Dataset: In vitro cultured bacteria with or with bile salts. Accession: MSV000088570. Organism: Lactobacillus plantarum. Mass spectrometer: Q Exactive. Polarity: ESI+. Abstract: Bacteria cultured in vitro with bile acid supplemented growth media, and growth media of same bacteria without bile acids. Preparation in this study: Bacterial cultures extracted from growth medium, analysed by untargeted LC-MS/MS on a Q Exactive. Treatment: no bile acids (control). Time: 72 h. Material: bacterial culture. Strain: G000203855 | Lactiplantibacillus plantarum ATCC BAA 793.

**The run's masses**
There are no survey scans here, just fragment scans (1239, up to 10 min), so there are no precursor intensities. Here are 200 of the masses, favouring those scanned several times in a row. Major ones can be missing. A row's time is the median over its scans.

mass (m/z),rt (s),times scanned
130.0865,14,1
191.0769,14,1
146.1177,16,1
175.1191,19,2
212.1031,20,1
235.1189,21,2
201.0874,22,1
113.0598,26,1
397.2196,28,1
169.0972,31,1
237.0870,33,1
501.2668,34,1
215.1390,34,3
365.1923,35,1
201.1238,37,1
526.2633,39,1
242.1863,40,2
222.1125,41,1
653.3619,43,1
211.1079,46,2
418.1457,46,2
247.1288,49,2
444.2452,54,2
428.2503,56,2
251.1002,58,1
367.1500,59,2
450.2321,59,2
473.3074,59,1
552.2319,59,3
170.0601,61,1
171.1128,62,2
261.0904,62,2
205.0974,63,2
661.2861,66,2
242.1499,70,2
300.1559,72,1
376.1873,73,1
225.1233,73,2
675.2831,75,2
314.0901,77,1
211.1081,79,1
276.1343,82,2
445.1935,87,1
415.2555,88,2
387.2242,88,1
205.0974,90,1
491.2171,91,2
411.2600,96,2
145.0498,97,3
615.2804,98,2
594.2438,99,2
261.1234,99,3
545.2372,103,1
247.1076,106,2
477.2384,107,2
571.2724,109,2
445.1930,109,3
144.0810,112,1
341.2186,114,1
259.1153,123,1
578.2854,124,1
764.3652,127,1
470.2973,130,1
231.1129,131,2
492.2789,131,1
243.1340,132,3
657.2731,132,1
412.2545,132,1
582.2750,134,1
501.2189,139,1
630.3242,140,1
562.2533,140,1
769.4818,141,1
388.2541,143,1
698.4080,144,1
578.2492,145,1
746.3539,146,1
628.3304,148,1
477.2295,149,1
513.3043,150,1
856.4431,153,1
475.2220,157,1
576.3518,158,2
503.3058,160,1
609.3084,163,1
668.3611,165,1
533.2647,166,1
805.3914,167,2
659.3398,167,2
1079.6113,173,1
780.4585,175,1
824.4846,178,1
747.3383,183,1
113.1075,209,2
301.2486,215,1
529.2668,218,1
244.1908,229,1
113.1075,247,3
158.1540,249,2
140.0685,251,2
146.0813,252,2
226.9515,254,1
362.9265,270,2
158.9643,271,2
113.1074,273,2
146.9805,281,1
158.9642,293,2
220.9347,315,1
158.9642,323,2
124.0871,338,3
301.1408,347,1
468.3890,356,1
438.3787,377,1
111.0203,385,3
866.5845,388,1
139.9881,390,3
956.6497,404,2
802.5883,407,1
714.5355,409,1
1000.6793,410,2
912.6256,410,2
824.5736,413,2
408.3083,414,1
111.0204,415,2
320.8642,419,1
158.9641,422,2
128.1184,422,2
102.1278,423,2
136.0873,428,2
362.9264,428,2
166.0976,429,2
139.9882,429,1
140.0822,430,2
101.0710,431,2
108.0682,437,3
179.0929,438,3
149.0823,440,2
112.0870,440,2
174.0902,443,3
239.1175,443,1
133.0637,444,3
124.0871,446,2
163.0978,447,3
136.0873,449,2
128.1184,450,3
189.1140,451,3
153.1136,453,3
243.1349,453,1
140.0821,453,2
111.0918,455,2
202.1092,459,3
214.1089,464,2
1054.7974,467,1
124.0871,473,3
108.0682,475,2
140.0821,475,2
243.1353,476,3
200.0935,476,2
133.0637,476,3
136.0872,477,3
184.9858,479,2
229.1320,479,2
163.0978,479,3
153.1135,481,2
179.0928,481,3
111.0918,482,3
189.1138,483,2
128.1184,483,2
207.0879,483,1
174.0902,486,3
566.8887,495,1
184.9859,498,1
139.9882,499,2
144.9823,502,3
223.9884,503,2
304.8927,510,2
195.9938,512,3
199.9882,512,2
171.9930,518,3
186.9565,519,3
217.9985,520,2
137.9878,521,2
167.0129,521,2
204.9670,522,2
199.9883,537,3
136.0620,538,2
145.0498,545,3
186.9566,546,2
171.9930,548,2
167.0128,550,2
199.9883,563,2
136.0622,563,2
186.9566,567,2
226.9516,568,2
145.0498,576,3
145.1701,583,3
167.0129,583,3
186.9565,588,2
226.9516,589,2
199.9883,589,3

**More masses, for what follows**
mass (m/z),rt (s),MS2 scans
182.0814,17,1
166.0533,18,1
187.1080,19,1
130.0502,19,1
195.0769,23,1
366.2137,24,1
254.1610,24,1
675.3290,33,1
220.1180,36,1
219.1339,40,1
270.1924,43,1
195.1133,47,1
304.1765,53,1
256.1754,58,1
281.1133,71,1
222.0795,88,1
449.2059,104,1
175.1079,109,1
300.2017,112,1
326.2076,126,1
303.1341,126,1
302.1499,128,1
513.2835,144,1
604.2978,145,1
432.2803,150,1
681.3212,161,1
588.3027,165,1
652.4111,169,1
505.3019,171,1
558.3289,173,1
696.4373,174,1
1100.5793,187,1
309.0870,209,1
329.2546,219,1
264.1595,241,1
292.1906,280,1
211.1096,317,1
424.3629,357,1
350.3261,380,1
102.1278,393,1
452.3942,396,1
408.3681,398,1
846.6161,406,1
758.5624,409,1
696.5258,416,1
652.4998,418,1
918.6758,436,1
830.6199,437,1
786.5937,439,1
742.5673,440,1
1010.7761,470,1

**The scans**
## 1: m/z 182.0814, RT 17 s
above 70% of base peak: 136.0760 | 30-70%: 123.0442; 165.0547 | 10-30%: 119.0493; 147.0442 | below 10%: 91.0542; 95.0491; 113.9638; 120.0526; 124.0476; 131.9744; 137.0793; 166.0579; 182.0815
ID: Fragments: 165.0547 C9H9O3+, 136.0760 C8H10NO+, 123.0442 C7H7O2+. [M+H]+ of Tyrosine (C9H11NO3); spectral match. NC(Cc1ccc(O)cc1)C(=O)O. (Carboxylic acids and derivatives)

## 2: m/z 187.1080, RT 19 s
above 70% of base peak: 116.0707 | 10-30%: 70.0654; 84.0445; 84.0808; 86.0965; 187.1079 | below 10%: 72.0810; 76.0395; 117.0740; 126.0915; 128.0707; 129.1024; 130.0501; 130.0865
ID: [M+H]+ of C8H14N2O3; probably Alanyl-proline, CC(N)C(=O)N1CCCC1C(=O)O or a near isomer. Estimated probability 0.76. Likely class: Carboxylic acids and derivatives.

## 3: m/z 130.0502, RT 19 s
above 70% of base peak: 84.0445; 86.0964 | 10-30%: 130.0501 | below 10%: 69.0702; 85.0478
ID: Tentatively Pyroglutamic acid, O=C1CCC(C(=O)O)N1 or a related isomer (C5H7NO3, [M+H]+). Estimated probability 0.69. Likely class: Carboxylic acids and derivatives.
Candidates, with the chance of each: Pyroglutamic acid, O=C1CCC(C(=O)O)N1 as [M+H]+ (0.34); glutamic acid, NC(CCC(=O)O)C(=O)O as [M+H-H2O]+ (0.05); not listed (0.61)

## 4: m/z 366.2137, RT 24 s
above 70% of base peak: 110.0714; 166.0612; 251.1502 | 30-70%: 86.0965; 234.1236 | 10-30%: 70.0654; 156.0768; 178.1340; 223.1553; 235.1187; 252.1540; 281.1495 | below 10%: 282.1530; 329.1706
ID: Peaks explained: 251.1502 C12H19N4O2+, 166.0612 C7H8N3O2+, 110.0714 C5H8N3+. Tentatively CC(C)CC(N)C(=O)NC(Cc1cnc[nH]1)C(=O)N1CCCC1C(=O)O or a related isomer (C17H27N5O4, [M+H]+). Estimated probability 0.52.
Candidates for C17H27N5O4 [M+H]+, with the chance of each: CC(C)CC(N)C(=O)NC(Cc1cnc[nH]1)C(=O)N1CCCC1C(=O)O (0.39); CCC(C)C(N)C(=O)NC(Cc1cnc[nH]1)C(=O)N1CCCC1C(=O)O (0.17); not listed (0.44)

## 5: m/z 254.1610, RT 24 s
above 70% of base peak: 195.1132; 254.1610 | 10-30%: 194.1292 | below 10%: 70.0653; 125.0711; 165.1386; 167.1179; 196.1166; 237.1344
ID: Tentatively Verpacamide A, NC(N)=NCCCC1NC(=O)C2CCCN2C1=O or a related isomer (C11H19N5O2, [M+H]+). Estimated probability 0.60. Likely class: Carboxylic acids and derivatives.

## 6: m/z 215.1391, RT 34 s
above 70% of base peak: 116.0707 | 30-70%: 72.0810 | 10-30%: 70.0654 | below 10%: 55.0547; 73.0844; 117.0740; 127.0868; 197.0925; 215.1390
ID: Diagnostic: 72.0810 valine immonium. C10H18N2O3, seen as [M+H]+. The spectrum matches Valylproline, CC(C)C(N)C(=O)N1CCCC1C(=O)O (MSI level 2). Stereochemistry is not determined. Compound class: Organic acids and derivatives > Carboxylic acids and derivatives.

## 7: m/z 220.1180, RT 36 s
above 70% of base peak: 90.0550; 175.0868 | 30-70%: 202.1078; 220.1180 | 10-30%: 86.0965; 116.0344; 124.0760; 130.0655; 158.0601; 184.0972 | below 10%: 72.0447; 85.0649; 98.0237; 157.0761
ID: C9H17NO5, seen as [M+H]+; assigned to pantothenic acid, CC(C)(CO)C(O)C(=O)NCCC(=O)O. Estimated probability 0.95.
Candidates for C9H17NO5 [M+H]+, with the chance of each: pantothenic acid, CC(C)(CO)C(O)C(=O)NCCC(=O)O (0.95); not listed (0.05)

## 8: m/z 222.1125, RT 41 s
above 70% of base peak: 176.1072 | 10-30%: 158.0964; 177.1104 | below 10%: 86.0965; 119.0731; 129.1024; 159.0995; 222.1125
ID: [M+H]+ of C12H15NO3; best candidate, uncertain: 2-(2-oxopropylamino)-3-phenylpropanoic acid, CC(=O)CNC(Cc1ccccc1)C(=O)O. Estimated probability 0.54.
Candidates for C12H15NO3 [M+H]+, with the chance of each: 2-(2-oxopropylamino)-3-phenylpropanoic acid, CC(=O)CNC(Cc1ccccc1)C(=O)O (0.54); not listed (0.46)

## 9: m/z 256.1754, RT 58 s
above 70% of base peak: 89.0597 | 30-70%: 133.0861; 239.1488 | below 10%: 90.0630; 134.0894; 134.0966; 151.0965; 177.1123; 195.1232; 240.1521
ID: C10H22O6, seen as [M+NH4]+; assigned to pentaethylene glycol, OCCOCCOCCOCCOCCO. Estimated probability 0.91. Likely class: Organooxygen compounds.
Candidates for C10H22O6 [M+NH4]+, with the chance of each: pentaethylene glycol, OCCOCCOCCOCCOCCO (0.91); not listed (0.09)

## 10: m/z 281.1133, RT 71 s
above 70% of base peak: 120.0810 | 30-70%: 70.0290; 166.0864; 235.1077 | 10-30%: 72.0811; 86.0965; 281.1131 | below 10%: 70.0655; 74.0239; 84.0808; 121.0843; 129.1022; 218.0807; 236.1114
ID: [M+H]+ of C13H16N2O5; best candidate, uncertain: beta-aspartyl-phenylalanine, NC(CC(=O)NC(Cc1ccccc1)C(=O)O)C(=O)O. Estimated probability 0.60.
Candidates for C13H16N2O5 [M+H]+, with the chance of each: beta-aspartyl-phenylalanine, NC(CC(=O)NC(Cc1ccccc1)C(=O)O)C(=O)O (0.60); Asp-Phe, NC(CC(=O)O)C(=O)NC(Cc1ccccc1)C(=O)O (0.05); not listed (0.35)

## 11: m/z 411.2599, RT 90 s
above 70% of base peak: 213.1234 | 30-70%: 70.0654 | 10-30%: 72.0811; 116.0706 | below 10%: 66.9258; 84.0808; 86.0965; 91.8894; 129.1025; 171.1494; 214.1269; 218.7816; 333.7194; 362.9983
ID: Peaks explained: 213.1234 C10H17N2O3+, 70.0654 C4H8N+. [M+H]+ of C20H34N4O5; probably CC(C)C(N)C(=O)NC(C(=O)N1CCCC1C(=O)N1CCCC1C(=O)O)C(C)C or a near isomer. Estimated probability 0.75. Likely class: Polypeptides.

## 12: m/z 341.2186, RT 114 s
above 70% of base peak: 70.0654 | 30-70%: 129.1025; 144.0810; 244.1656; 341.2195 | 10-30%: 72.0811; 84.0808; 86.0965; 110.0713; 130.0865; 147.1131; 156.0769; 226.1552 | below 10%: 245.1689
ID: Level 3: C16H28N4O4 | [M+H]+ | prolylprolyllysine or isomer | C(CCN)CC(NC(=O)C1CCCN1C(=O)C1CCCN1)C(=O)O. Class: Polypeptides.

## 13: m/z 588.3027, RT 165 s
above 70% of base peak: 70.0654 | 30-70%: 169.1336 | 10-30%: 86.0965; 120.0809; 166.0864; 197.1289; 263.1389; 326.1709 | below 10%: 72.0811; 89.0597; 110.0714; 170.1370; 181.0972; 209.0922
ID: Tentatively CC(C)C(NC(=O)C1CCCN1)C(=O)NC(CCC(=O)O)C(=O)N1CCCC1C(=O)NC(Cc1ccccc1)C(=O)O or a related isomer (C29H41N5O8, [M+H]+). Estimated probability 0.52.
Candidates for C29H41N5O8 [M+H]+, with the chance of each: CC(C)C(NC(=O)C1CCCN1)C(=O)NC(CCC(=O)O)C(=O)N1CCCC1C(=O)NC(Cc1ccccc1)C(=O)O (0.39); CC(C)C(N)C(=O)N1CCCC1C(=O)NC(CCC(=O)O)C(=O)N1CCCC1C(=O)NC(Cc1ccccc1)C(=O)O (in silico) (0.06); not listed (0.55)

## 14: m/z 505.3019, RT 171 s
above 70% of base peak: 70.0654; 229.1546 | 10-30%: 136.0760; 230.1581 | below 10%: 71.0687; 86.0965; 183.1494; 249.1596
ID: Assigned product ions: 229.1546 C11H21N2O3+, 136.0760 C8H10NO+, 86.0965 C5H12N+, 70.0654 C4H8N+. Tentatively CCC(C)C(NC(=O)C1CCCN1C(=O)C(NC(=O)C(N)Cc1ccc(O)cc1)C(C)CC)C(=O)O or a related isomer (C26H40N4O6, [M+H]+). Estimated probability 0.53.

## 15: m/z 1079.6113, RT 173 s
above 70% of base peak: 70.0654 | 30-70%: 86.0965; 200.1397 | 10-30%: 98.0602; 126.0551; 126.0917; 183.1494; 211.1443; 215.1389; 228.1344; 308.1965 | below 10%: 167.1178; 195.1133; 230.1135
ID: Tentatively CCC(C)C(NC(=O)C(N)CC(N)=O)C(=O)N1CCCC1C(=O)N1CCCC1C(=O)NC(CC(C)C)C(=O)NC(C(=O)NC(CCC(N)=O)C(=O)NC(C(=O)N1CCCC1C(=O)NC(C(=O)O)C(C)C)C(C)O)C(C)O or a related isomer (C49H82N12O15, [M+H]+). Estimated probability 0.52.
Candidates for C49H82N12O15 [M+H]+, with the chance of each: CCC(C)C(NC(=O)C(N)CC(N)=O)C(=O)N1CCCC1C(=O)N1CCCC1C(=O)NC(CC(C)C)C(=O)NC(C(=O)NC(CCC(N)=O)C(=O)NC(C(=O)N1CCCC1C(=O)NC(C(=O)O)C(C)C)C(C)O)C(C)O (0.25); not listed (0.75)

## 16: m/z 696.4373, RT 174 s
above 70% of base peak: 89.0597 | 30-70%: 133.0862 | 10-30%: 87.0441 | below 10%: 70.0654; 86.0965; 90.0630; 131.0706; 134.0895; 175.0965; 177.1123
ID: Fragments: 177.1123 C8H17O4+, 133.0862 C6H13O3+, 89.0597 C4H9O2+, 87.0441 C4H7O2+. [M+NH4]+ of C30H62O16, probably HO-PEG15-OH, OCCOCCOCCOCCOCCOCCOCCOCCOCCOCCOCCOCCOCCOCCOCCO. Estimated probability 0.89. Likely class: Organooxygen compounds.
Candidates for C30H62O16 [M+NH4]+, with the chance of each: HO-PEG15-OH, OCCOCCOCCOCCOCCOCCOCCOCCOCCOCCOCCOCCOCCOCCOCCO (0.89); not listed (0.11)

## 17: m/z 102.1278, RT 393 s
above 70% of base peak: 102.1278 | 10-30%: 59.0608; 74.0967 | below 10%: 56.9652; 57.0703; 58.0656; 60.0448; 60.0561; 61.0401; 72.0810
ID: Fragment formulas: 74.0967 C4H12N+, 58.0656 C3H8N+. [M+H]+ of C6H15N, probably Triethylamine, CCN(CC)CC.

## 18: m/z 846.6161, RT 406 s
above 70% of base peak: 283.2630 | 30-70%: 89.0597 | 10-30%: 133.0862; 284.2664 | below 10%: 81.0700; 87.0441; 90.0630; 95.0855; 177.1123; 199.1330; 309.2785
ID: Assigned product ions: 283.2630 C18H35O2+, 133.0862 C6H13O3+, 89.0597 C4H9O2+, 87.0441 C4H7O2+. [M+NH4]+ of C42H84O15; probably CCCCCCCCCCCCCCCC(=O)OCCOCCOCCOCCOCCOCCOCCOCCOCCOCCOCCOCCOCCO or a near isomer. Estimated probability 0.74. Likely class: Fatty Acyls.

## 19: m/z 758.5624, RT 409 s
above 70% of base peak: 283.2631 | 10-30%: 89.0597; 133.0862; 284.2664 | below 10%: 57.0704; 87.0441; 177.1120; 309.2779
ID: Fragment formulas: 283.2631 C18H35O2+, 133.0862 C6H13O3+, 89.0597 C4H9O2+. Tentatively CCCCCCCCCCCCCCCC(=O)OCCOCCOCCOCCOCCOCCOCCOCCOCCOCCOCCO or a related isomer (C38H76O13, [M+NH4]+). Estimated probability 0.68.

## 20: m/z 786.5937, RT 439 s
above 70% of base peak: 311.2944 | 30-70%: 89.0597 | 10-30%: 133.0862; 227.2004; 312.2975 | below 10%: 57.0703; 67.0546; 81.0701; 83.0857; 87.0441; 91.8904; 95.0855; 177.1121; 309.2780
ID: Tentatively CCCCCCCCCCCCCCCCCC(=O)OCCOCCOCCOCCOCCOCCOCCOCCOCCOCCOCCO or a related isomer (C40H80O13, [M+NH4]+). Estimated probability 0.66.

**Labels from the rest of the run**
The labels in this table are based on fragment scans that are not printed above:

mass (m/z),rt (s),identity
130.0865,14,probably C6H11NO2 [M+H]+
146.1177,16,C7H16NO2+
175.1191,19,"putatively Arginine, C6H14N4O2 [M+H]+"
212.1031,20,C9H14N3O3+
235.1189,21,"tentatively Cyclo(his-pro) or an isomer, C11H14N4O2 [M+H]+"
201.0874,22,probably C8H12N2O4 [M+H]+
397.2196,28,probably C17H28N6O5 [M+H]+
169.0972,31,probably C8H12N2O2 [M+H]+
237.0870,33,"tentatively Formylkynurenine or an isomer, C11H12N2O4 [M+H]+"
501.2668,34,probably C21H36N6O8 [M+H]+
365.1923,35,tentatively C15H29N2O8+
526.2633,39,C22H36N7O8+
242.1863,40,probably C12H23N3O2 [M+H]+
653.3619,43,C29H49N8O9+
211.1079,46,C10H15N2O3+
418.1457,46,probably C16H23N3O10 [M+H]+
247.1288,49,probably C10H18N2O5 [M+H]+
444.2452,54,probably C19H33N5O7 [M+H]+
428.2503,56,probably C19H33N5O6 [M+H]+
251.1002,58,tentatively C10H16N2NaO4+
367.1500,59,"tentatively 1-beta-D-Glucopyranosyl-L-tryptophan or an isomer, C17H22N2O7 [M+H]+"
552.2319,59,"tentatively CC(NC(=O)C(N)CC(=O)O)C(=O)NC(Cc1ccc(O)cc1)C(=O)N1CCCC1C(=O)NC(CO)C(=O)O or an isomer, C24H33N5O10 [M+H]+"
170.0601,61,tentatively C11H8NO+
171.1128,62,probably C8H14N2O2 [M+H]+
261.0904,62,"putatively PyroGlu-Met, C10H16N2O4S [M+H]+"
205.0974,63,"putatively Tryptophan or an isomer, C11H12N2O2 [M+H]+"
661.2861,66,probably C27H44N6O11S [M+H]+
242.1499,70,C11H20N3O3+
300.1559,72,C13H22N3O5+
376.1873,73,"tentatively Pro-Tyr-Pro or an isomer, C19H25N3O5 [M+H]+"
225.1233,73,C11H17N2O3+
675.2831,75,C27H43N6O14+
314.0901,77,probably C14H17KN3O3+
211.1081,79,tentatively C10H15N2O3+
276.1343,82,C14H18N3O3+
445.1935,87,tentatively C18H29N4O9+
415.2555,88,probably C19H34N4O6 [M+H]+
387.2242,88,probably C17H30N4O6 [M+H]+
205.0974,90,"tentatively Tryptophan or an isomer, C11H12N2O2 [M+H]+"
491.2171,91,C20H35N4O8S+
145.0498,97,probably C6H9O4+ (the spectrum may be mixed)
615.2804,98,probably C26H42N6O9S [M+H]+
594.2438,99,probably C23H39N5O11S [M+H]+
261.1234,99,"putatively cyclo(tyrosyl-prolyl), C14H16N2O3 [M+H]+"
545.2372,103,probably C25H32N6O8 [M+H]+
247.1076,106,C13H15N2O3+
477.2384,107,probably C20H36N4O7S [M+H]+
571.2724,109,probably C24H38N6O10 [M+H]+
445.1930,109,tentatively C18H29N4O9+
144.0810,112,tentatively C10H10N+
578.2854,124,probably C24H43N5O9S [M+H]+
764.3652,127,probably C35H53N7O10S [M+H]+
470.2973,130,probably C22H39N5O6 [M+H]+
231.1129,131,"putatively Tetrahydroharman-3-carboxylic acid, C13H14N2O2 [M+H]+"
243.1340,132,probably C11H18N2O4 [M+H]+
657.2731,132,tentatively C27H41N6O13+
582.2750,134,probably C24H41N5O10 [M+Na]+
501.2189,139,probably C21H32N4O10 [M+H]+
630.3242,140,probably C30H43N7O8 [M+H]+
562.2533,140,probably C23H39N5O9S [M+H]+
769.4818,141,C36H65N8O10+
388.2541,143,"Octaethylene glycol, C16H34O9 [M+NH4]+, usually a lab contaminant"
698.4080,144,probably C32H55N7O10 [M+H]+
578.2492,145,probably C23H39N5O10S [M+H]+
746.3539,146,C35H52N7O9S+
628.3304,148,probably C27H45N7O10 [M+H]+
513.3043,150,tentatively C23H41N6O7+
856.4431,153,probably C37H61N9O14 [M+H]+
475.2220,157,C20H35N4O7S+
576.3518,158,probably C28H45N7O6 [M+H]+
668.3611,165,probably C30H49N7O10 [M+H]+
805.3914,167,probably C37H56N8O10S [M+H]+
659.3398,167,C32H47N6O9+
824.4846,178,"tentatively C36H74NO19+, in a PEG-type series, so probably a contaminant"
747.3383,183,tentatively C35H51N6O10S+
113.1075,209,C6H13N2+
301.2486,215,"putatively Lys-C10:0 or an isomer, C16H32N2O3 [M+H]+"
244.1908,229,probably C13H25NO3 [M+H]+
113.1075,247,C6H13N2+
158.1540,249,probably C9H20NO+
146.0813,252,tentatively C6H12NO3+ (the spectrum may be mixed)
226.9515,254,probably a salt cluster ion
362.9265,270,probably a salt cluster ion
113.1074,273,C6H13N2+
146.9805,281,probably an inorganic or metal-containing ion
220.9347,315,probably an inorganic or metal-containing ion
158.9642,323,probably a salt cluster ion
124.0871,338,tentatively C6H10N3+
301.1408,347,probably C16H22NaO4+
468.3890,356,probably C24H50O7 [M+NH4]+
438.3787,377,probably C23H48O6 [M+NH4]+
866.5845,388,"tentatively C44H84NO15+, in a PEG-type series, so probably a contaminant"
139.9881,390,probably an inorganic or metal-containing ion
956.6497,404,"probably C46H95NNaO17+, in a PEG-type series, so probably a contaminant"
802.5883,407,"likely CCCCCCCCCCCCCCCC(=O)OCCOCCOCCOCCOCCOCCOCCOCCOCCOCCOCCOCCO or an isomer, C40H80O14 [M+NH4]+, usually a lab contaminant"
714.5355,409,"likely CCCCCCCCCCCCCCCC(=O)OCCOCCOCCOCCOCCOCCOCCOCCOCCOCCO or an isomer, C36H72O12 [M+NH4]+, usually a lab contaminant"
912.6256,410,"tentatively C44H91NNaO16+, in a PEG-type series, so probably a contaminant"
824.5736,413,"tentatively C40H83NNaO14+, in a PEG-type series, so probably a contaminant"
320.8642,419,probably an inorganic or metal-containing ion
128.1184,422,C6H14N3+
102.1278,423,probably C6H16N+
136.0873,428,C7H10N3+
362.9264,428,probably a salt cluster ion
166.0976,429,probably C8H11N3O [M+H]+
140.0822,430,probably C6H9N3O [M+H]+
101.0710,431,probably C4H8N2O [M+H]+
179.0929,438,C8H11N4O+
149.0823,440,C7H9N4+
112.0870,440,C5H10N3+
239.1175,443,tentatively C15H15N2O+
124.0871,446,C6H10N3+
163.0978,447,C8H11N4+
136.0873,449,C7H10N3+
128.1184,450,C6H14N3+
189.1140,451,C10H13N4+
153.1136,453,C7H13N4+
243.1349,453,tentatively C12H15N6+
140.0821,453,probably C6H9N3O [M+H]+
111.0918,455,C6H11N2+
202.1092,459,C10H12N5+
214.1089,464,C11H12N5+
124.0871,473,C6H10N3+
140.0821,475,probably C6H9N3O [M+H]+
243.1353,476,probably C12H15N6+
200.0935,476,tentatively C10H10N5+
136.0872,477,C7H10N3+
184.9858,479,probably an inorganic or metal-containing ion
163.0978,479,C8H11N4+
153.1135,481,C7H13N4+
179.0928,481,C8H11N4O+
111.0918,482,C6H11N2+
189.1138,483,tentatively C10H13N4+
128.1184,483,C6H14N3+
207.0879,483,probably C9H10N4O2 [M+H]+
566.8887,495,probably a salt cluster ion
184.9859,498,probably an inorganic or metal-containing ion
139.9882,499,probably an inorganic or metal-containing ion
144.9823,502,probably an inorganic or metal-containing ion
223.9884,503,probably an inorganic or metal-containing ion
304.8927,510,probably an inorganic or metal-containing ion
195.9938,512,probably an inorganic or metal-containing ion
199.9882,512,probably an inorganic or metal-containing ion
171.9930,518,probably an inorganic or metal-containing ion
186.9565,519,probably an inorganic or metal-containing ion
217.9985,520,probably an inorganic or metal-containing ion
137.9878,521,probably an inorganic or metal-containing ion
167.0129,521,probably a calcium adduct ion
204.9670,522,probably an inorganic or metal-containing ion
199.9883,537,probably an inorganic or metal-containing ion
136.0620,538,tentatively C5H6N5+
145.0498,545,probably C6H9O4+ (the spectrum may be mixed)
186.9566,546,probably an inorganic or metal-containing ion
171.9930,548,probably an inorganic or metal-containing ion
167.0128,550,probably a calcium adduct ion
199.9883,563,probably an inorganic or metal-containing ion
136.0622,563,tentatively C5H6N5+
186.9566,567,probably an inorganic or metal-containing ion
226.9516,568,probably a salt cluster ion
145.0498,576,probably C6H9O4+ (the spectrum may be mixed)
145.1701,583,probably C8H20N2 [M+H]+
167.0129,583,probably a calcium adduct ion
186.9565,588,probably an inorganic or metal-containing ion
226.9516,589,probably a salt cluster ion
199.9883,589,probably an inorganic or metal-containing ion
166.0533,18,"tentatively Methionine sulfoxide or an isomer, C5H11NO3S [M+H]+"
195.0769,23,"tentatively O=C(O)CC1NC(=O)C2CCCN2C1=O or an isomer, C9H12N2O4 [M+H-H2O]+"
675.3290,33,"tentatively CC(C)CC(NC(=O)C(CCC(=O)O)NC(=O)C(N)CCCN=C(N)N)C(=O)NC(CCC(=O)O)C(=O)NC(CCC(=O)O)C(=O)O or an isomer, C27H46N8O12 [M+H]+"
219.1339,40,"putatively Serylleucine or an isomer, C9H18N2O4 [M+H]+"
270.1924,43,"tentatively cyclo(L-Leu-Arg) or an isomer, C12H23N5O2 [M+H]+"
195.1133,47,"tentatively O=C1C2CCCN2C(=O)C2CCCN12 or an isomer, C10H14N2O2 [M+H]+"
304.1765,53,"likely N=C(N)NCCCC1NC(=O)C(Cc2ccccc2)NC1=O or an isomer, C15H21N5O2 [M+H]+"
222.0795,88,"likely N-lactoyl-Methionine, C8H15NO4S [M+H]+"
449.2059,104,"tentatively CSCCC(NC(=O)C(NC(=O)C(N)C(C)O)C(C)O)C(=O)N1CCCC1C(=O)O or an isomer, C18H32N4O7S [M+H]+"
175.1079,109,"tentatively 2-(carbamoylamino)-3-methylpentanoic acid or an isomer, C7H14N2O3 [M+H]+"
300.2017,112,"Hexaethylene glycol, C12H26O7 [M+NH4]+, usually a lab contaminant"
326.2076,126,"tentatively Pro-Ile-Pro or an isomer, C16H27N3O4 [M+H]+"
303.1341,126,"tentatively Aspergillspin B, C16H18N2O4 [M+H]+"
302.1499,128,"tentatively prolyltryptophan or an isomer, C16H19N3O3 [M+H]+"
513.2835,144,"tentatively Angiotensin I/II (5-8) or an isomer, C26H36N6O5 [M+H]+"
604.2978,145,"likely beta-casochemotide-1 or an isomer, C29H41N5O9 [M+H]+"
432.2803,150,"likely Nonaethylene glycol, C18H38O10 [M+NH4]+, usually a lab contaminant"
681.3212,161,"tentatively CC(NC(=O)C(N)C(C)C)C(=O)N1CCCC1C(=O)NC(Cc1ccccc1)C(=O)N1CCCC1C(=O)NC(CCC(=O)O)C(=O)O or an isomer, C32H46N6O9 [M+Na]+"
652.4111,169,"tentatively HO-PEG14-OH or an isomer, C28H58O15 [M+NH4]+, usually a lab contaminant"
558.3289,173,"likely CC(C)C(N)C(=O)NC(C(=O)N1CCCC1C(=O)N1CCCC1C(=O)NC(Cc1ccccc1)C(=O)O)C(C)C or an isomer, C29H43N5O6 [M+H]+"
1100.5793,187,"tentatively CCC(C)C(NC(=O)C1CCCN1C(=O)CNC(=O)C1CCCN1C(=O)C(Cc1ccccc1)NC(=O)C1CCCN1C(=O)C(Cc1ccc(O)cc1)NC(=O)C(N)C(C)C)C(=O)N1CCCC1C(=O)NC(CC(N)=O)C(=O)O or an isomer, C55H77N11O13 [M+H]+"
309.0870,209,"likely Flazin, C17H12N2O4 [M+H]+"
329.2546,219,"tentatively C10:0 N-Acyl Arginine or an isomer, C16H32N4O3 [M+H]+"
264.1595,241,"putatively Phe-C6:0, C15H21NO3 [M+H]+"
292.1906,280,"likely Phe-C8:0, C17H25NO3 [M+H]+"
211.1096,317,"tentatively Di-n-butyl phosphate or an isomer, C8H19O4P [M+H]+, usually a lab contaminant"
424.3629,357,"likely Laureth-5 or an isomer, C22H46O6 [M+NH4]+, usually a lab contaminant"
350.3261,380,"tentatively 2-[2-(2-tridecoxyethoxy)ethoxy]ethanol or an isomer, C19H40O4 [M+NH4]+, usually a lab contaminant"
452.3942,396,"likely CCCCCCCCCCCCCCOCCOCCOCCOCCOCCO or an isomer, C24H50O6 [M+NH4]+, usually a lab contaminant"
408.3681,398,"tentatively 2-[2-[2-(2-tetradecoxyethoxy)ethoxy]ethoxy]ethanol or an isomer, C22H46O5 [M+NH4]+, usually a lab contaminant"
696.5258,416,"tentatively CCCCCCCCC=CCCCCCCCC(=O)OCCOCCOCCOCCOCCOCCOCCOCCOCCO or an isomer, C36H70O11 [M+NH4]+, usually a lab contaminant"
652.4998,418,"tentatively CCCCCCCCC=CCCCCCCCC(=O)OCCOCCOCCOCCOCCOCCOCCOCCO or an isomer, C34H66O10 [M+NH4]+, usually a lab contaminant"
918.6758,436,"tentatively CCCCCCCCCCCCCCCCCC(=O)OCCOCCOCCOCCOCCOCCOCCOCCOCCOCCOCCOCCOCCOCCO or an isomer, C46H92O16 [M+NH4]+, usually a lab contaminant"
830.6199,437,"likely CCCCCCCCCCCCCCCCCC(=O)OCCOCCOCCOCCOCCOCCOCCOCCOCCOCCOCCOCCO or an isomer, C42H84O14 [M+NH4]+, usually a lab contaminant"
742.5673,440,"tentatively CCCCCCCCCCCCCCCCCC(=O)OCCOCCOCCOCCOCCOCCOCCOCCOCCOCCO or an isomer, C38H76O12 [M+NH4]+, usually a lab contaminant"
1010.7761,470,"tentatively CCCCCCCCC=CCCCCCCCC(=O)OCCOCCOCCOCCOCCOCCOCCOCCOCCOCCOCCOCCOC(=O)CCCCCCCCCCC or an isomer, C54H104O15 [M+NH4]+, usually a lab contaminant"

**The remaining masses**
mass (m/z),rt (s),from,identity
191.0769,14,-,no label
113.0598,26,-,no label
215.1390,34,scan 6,"putatively Valylproline, C10H18N2O3 [M+H]+"
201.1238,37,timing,probably [M+H-H2O]+ of the molecule that gives 219.1339 (putatively Serylleucine or an isomer)
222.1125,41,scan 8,"tentatively 2-(2-oxopropylamino)-3-phenylpropanoic acid, C12H15NO3 [M+H]+"
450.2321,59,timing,probably [M+Na]+ of the molecule that gives 428.2503 (C19H33N5O6)
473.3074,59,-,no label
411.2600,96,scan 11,"likely CC(C)C(N)C(=O)NC(C(=O)N1CCCC1C(=O)N1CCCC1C(=O)O)C(C)C or an isomer, C20H34N4O5 [M+H]+"
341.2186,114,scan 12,"tentatively prolylprolyllysine or an isomer, C16H28N4O4 [M+H]+"
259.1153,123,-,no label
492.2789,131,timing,probably [M+Na]+ of the molecule that gives 470.2973 (C22H39N5O6)
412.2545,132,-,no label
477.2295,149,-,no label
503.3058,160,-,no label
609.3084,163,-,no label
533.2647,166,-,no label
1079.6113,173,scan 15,"tentatively CCC(C)C(NC(=O)C(N)CC(N)=O)C(=O)N1CCCC1C(=O)N1CCCC1C(=O)NC(CC(C)C)C(=O)NC(C(=O)NC(CCC(N)=O)C(=O)NC(C(=O)N1CCCC1C(=O)NC(C(=O)O)C(C)C)C(C)O)C(C)O or an isomer, C49H82N12O15 [M+H]+"
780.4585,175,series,"probably an ethoxylated polymer, one of a series with steps of C2H4O"
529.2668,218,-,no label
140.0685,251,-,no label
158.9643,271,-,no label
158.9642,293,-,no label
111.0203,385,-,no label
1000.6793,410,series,"probably an ethoxylated polymer, one of a series with steps of C2H4O"
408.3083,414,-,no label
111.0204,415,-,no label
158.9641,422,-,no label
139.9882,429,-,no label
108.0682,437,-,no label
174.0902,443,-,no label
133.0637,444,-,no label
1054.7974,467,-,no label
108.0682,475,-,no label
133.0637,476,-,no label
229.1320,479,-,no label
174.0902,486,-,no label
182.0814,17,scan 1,"putatively Tyrosine, C9H11NO3 [M+H]+"
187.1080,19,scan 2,"likely Alanyl-proline or an isomer, C8H14N2O3 [M+H]+"
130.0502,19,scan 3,"tentatively Pyroglutamic acid or an isomer, C5H7NO3 [M+H]+"
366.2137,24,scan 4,"tentatively CC(C)CC(N)C(=O)NC(Cc1cnc[nH]1)C(=O)N1CCCC1C(=O)O or an isomer, C17H27N5O4 [M+H]+"
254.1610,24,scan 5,"tentatively Verpacamide A or an isomer, C11H19N5O2 [M+H]+"
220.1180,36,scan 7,"pantothenic acid, C9H17NO5 [M+H]+"
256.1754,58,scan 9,"pentaethylene glycol, C10H22O6 [M+NH4]+, usually a lab contaminant"
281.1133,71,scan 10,"tentatively beta-aspartyl-phenylalanine, C13H16N2O5 [M+H]+"
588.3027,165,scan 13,"tentatively CC(C)C(NC(=O)C1CCCN1)C(=O)NC(CCC(=O)O)C(=O)N1CCCC1C(=O)NC(Cc1ccccc1)C(=O)O or an isomer, C29H41N5O8 [M+H]+"
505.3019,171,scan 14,"tentatively CCC(C)C(NC(=O)C1CCCN1C(=O)C(NC(=O)C(N)Cc1ccc(O)cc1)C(C)CC)C(=O)O or an isomer, C26H40N4O6 [M+H]+"
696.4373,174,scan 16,"likely HO-PEG15-OH, C30H62O16 [M+NH4]+, usually a lab contaminant"
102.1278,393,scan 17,"likely Triethylamine, C6H15N [M+H]+, usually a lab contaminant"
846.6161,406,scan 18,"likely CCCCCCCCCCCCCCCC(=O)OCCOCCOCCOCCOCCOCCOCCOCCOCCOCCOCCOCCOCCO or an isomer, C42H84O15 [M+NH4]+, usually a lab contaminant"
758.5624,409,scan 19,"tentatively CCCCCCCCCCCCCCCC(=O)OCCOCCOCCOCCOCCOCCOCCOCCOCCOCCOCCO or an isomer, C38H76O13 [M+NH4]+, usually a lab contaminant"
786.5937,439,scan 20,"tentatively CCCCCCCCCCCCCCCCCC(=O)OCCOCCOCCOCCOCCOCCOCCOCCOCCOCCOCCO or an isomer, C40H80O13 [M+NH4]+, usually a lab contaminant"

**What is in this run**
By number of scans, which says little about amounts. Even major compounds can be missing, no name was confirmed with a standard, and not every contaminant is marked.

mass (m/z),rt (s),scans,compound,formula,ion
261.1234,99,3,putatively cyclo(tyrosyl-prolyl),C14H16N2O3,[M+H]+
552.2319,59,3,tentatively CC(NC(=O)C(N)CC(=O)O)C(=O)NC(Cc1ccc(O)cc1)C(=O)N1CCCC1C(=O)NC(CO)C(=O)O or an isomer,C24H33N5O10,[M+H]+
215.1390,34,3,putatively Valylproline,C10H18N2O3,[M+H]+
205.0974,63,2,putatively Tryptophan or an isomer,C11H12N2O2,[M+H]+
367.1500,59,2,tentatively 1-beta-D-Glucopyranosyl-L-tryptophan or an isomer,C17H22N2O7,[M+H]+
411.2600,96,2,likely CC(C)C(N)C(=O)NC(C(=O)N1CCCC1C(=O)N1CCCC1C(=O)O)C(C)C or an isomer,C20H34N4O5,[M+H]+
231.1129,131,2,putatively Tetrahydroharman-3-carboxylic acid,C13H14N2O2,[M+H]+
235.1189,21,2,tentatively Cyclo(his-pro) or an isomer,C11H14N4O2,[M+H]+
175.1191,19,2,putatively Arginine,C6H14N4O2,[M+H]+
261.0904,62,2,putatively PyroGlu-Met,C10H16N2O4S,[M+H]+
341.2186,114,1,tentatively prolylprolyllysine or an isomer,C16H28N4O4,[M+H]+
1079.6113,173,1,tentatively CCC(C)C(NC(=O)C(N)CC(N)=O)C(=O)N1CCCC1C(=O)N1CCCC1C(=O)NC(CC(C)C)C(=O)NC(C(=O)NC(CCC(N)=O)C(=O)NC(C(=O)N1CCCC1C(=O)NC(C(=O)O)C(C)C)C(C)O)C(C)O or an isomer,C49H82N12O15,[M+H]+
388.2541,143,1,"Octaethylene glycol, usually a lab contaminant",C16H34O9,[M+NH4]+
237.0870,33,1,tentatively Formylkynurenine or an isomer,C11H12N2O4,[M+H]+
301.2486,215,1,putatively Lys-C10:0 or an isomer,C16H32N2O3,[M+H]+
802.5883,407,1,"likely CCCCCCCCCCCCCCCC(=O)OCCOCCOCCOCCOCCOCCOCCOCCOCCOCCOCCOCCO or an isomer, usually a lab contaminant",C40H80O14,[M+NH4]+
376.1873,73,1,tentatively Pro-Tyr-Pro or an isomer,C19H25N3O5,[M+H]+
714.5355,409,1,"likely CCCCCCCCCCCCCCCC(=O)OCCOCCOCCOCCOCCOCCOCCOCCOCCOCCO or an isomer, usually a lab contaminant",C36H72O12,[M+NH4]+
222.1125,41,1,tentatively 2-(2-oxopropylamino)-3-phenylpropanoic acid,C12H15NO3,[M+H]+
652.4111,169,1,"tentatively HO-PEG14-OH or an isomer, usually a lab contaminant",C28H58O15,[M+NH4]+
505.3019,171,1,tentatively CCC(C)C(NC(=O)C1CCCN1C(=O)C(NC(=O)C(N)Cc1ccc(O)cc1)C(C)CC)C(=O)O or an isomer,C26H40N4O6,[M+H]+
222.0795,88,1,likely N-lactoyl-Methionine,C8H15NO4S,[M+H]+
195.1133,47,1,tentatively O=C1C2CCCN2C(=O)C2CCCN12 or an isomer,C10H14N2O2,[M+H]+
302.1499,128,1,tentatively prolyltryptophan or an isomer,C16H19N3O3,[M+H]+
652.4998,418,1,"tentatively CCCCCCCCC=CCCCCCCCC(=O)OCCOCCOCCOCCOCCOCCOCCOCCO or an isomer, usually a lab contaminant",C34H66O10,[M+NH4]+
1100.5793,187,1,tentatively CCC(C)C(NC(=O)C1CCCN1C(=O)CNC(=O)C1CCCN1C(=O)C(Cc1ccccc1)NC(=O)C1CCCN1C(=O)C(Cc1ccc(O)cc1)NC(=O)C(N)C(C)C)C(=O)N1CCCC1C(=O)NC(CC(N)=O)C(=O)O or an isomer,C55H77N11O13,[M+H]+
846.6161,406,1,"likely CCCCCCCCCCCCCCCC(=O)OCCOCCOCCOCCOCCOCCOCCOCCOCCOCCOCCOCCOCCO or an isomer, usually a lab contaminant",C42H84O15,[M+NH4]+
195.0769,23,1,tentatively O=C(O)CC1NC(=O)C2CCCN2C1=O or an isomer,C9H12N2O4,[M+H-H2O]+
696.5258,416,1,"tentatively CCCCCCCCC=CCCCCCCCC(=O)OCCOCCOCCOCCOCCOCCOCCOCCOCCO or an isomer, usually a lab contaminant",C36H70O11,[M+NH4]+
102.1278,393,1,"likely Triethylamine, usually a lab contaminant",C6H15N,[M+H]+
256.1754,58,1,"pentaethylene glycol, usually a lab contaminant",C10H22O6,[M+NH4]+
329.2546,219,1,tentatively C10:0 N-Acyl Arginine or an isomer,C16H32N4O3,[M+H]+
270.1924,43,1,tentatively cyclo(L-Leu-Arg) or an isomer,C12H23N5O2,[M+H]+
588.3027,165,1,tentatively CC(C)C(NC(=O)C1CCCN1)C(=O)NC(CCC(=O)O)C(=O)N1CCCC1C(=O)NC(Cc1ccccc1)C(=O)O or an isomer,C29H41N5O8,[M+H]+
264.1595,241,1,putatively Phe-C6:0,C15H21NO3,[M+H]+
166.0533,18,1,tentatively Methionine sulfoxide or an isomer,C5H11NO3S,[M+H]+
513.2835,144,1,tentatively Angiotensin I/II (5-8) or an isomer,C26H36N6O5,[M+H]+
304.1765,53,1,likely N=C(N)NCCCC1NC(=O)C(Cc2ccccc2)NC1=O or an isomer,C15H21N5O2,[M+H]+
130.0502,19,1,tentatively Pyroglutamic acid or an isomer,C5H7NO3,[M+H]+
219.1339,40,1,putatively Serylleucine or an isomer,C9H18N2O4,[M+H]+
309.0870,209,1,likely Flazin,C17H12N2O4,[M+H]+
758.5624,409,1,"tentatively CCCCCCCCCCCCCCCC(=O)OCCOCCOCCOCCOCCOCCOCCOCCOCCOCCOCCO or an isomer, usually a lab contaminant",C38H76O13,[M+NH4]+
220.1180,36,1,pantothenic acid,C9H17NO5,[M+H]+
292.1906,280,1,likely Phe-C8:0,C17H25NO3,[M+H]+
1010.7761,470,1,"tentatively CCCCCCCCC=CCCCCCCCC(=O)OCCOCCOCCOCCOCCOCCOCCOCCOCCOCCOCCOCCOC(=O)CCCCCCCCCCC or an isomer, usually a lab contaminant",C54H104O15,[M+NH4]+
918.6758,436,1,"tentatively CCCCCCCCCCCCCCCCCC(=O)OCCOCCOCCOCCOCCOCCOCCOCCOCCOCCOCCOCCOCCOCCO or an isomer, usually a lab contaminant",C46H92O16,[M+NH4]+
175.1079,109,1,tentatively 2-(carbamoylamino)-3-methylpentanoic acid or an isomer,C7H14N2O3,[M+H]+
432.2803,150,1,"likely Nonaethylene glycol, usually a lab contaminant",C18H38O10,[M+NH4]+
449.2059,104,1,tentatively CSCCC(NC(=O)C(NC(=O)C(N)C(C)O)C(C)O)C(=O)N1CCCC1C(=O)O or an isomer,C18H32N4O7S,[M+H]+
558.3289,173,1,likely CC(C)C(N)C(=O)NC(C(=O)N1CCCC1C(=O)N1CCCC1C(=O)NC(Cc1ccccc1)C(=O)O)C(C)C or an isomer,C29H43N5O6,[M+H]+
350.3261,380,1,"tentatively 2-[2-(2-tridecoxyethoxy)ethoxy]ethanol or an isomer, usually a lab contaminant",C19H40O4,[M+NH4]+
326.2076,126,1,tentatively Pro-Ile-Pro or an isomer,C16H27N3O4,[M+H]+
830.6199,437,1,"likely CCCCCCCCCCCCCCCCCC(=O)OCCOCCOCCOCCOCCOCCOCCOCCOCCOCCOCCOCCO or an isomer, usually a lab contaminant",C42H84O14,[M+NH4]+
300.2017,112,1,"Hexaethylene glycol, usually a lab contaminant",C12H26O7,[M+NH4]+
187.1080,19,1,likely Alanyl-proline or an isomer,C8H14N2O3,[M+H]+
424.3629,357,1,"likely Laureth-5 or an isomer, usually a lab contaminant",C22H46O6,[M+NH4]+
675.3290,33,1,tentatively CC(C)CC(NC(=O)C(CCC(=O)O)NC(=O)C(N)CCCN=C(N)N)C(=O)NC(CCC(=O)O)C(=O)NC(CCC(=O)O)C(=O)O or an isomer,C27H46N8O12,[M+H]+
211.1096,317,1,"tentatively Di-n-butyl phosphate or an isomer, usually a lab contaminant",C8H19O4P,[M+H]+
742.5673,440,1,"tentatively CCCCCCCCCCCCCCCCCC(=O)OCCOCCOCCOCCOCCOCCOCCOCCOCCOCCO or an isomer, usually a lab contaminant",C38H76O12,[M+NH4]+
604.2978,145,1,likely beta-casochemotide-1 or an isomer,C29H41N5O9,[M+H]+
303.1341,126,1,tentatively Aspergillspin B,C16H18N2O4,[M+H]+
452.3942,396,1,"likely CCCCCCCCCCCCCCOCCOCCOCCOCCOCCO or an isomer, usually a lab contaminant",C24H50O6,[M+NH4]+
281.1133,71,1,tentatively beta-aspartyl-phenylalanine,C13H16N2O5,[M+H]+
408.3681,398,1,"tentatively 2-[2-[2-(2-tetradecoxyethoxy)ethoxy]ethoxy]ethanol or an isomer, usually a lab contaminant",C22H46O5,[M+NH4]+
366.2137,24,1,tentatively CC(C)CC(N)C(=O)NC(Cc1cnc[nH]1)C(=O)N1CCCC1C(=O)O or an isomer,C17H27N5O4,[M+H]+
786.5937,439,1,"tentatively CCCCCCCCCCCCCCCCCC(=O)OCCOCCOCCOCCOCCOCCOCCOCCOCCOCCOCCO or an isomer, usually a lab contaminant",C40H80O13,[M+NH4]+
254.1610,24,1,tentatively Verpacamide A or an isomer,C11H19N5O2,[M+H]+
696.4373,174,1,"likely HO-PEG15-OH, usually a lab contaminant",C30H62O16,[M+NH4]+
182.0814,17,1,putatively Tyrosine,C9H11NO3,[M+H]+
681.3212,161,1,tentatively CC(NC(=O)C(N)C(C)C)C(=O)N1CCCC1C(=O)NC(Cc1ccccc1)C(=O)N1CCCC1C(=O)NC(CCC(=O)O)C(=O)O or an isomer,C32H46N6O9,[M+Na]+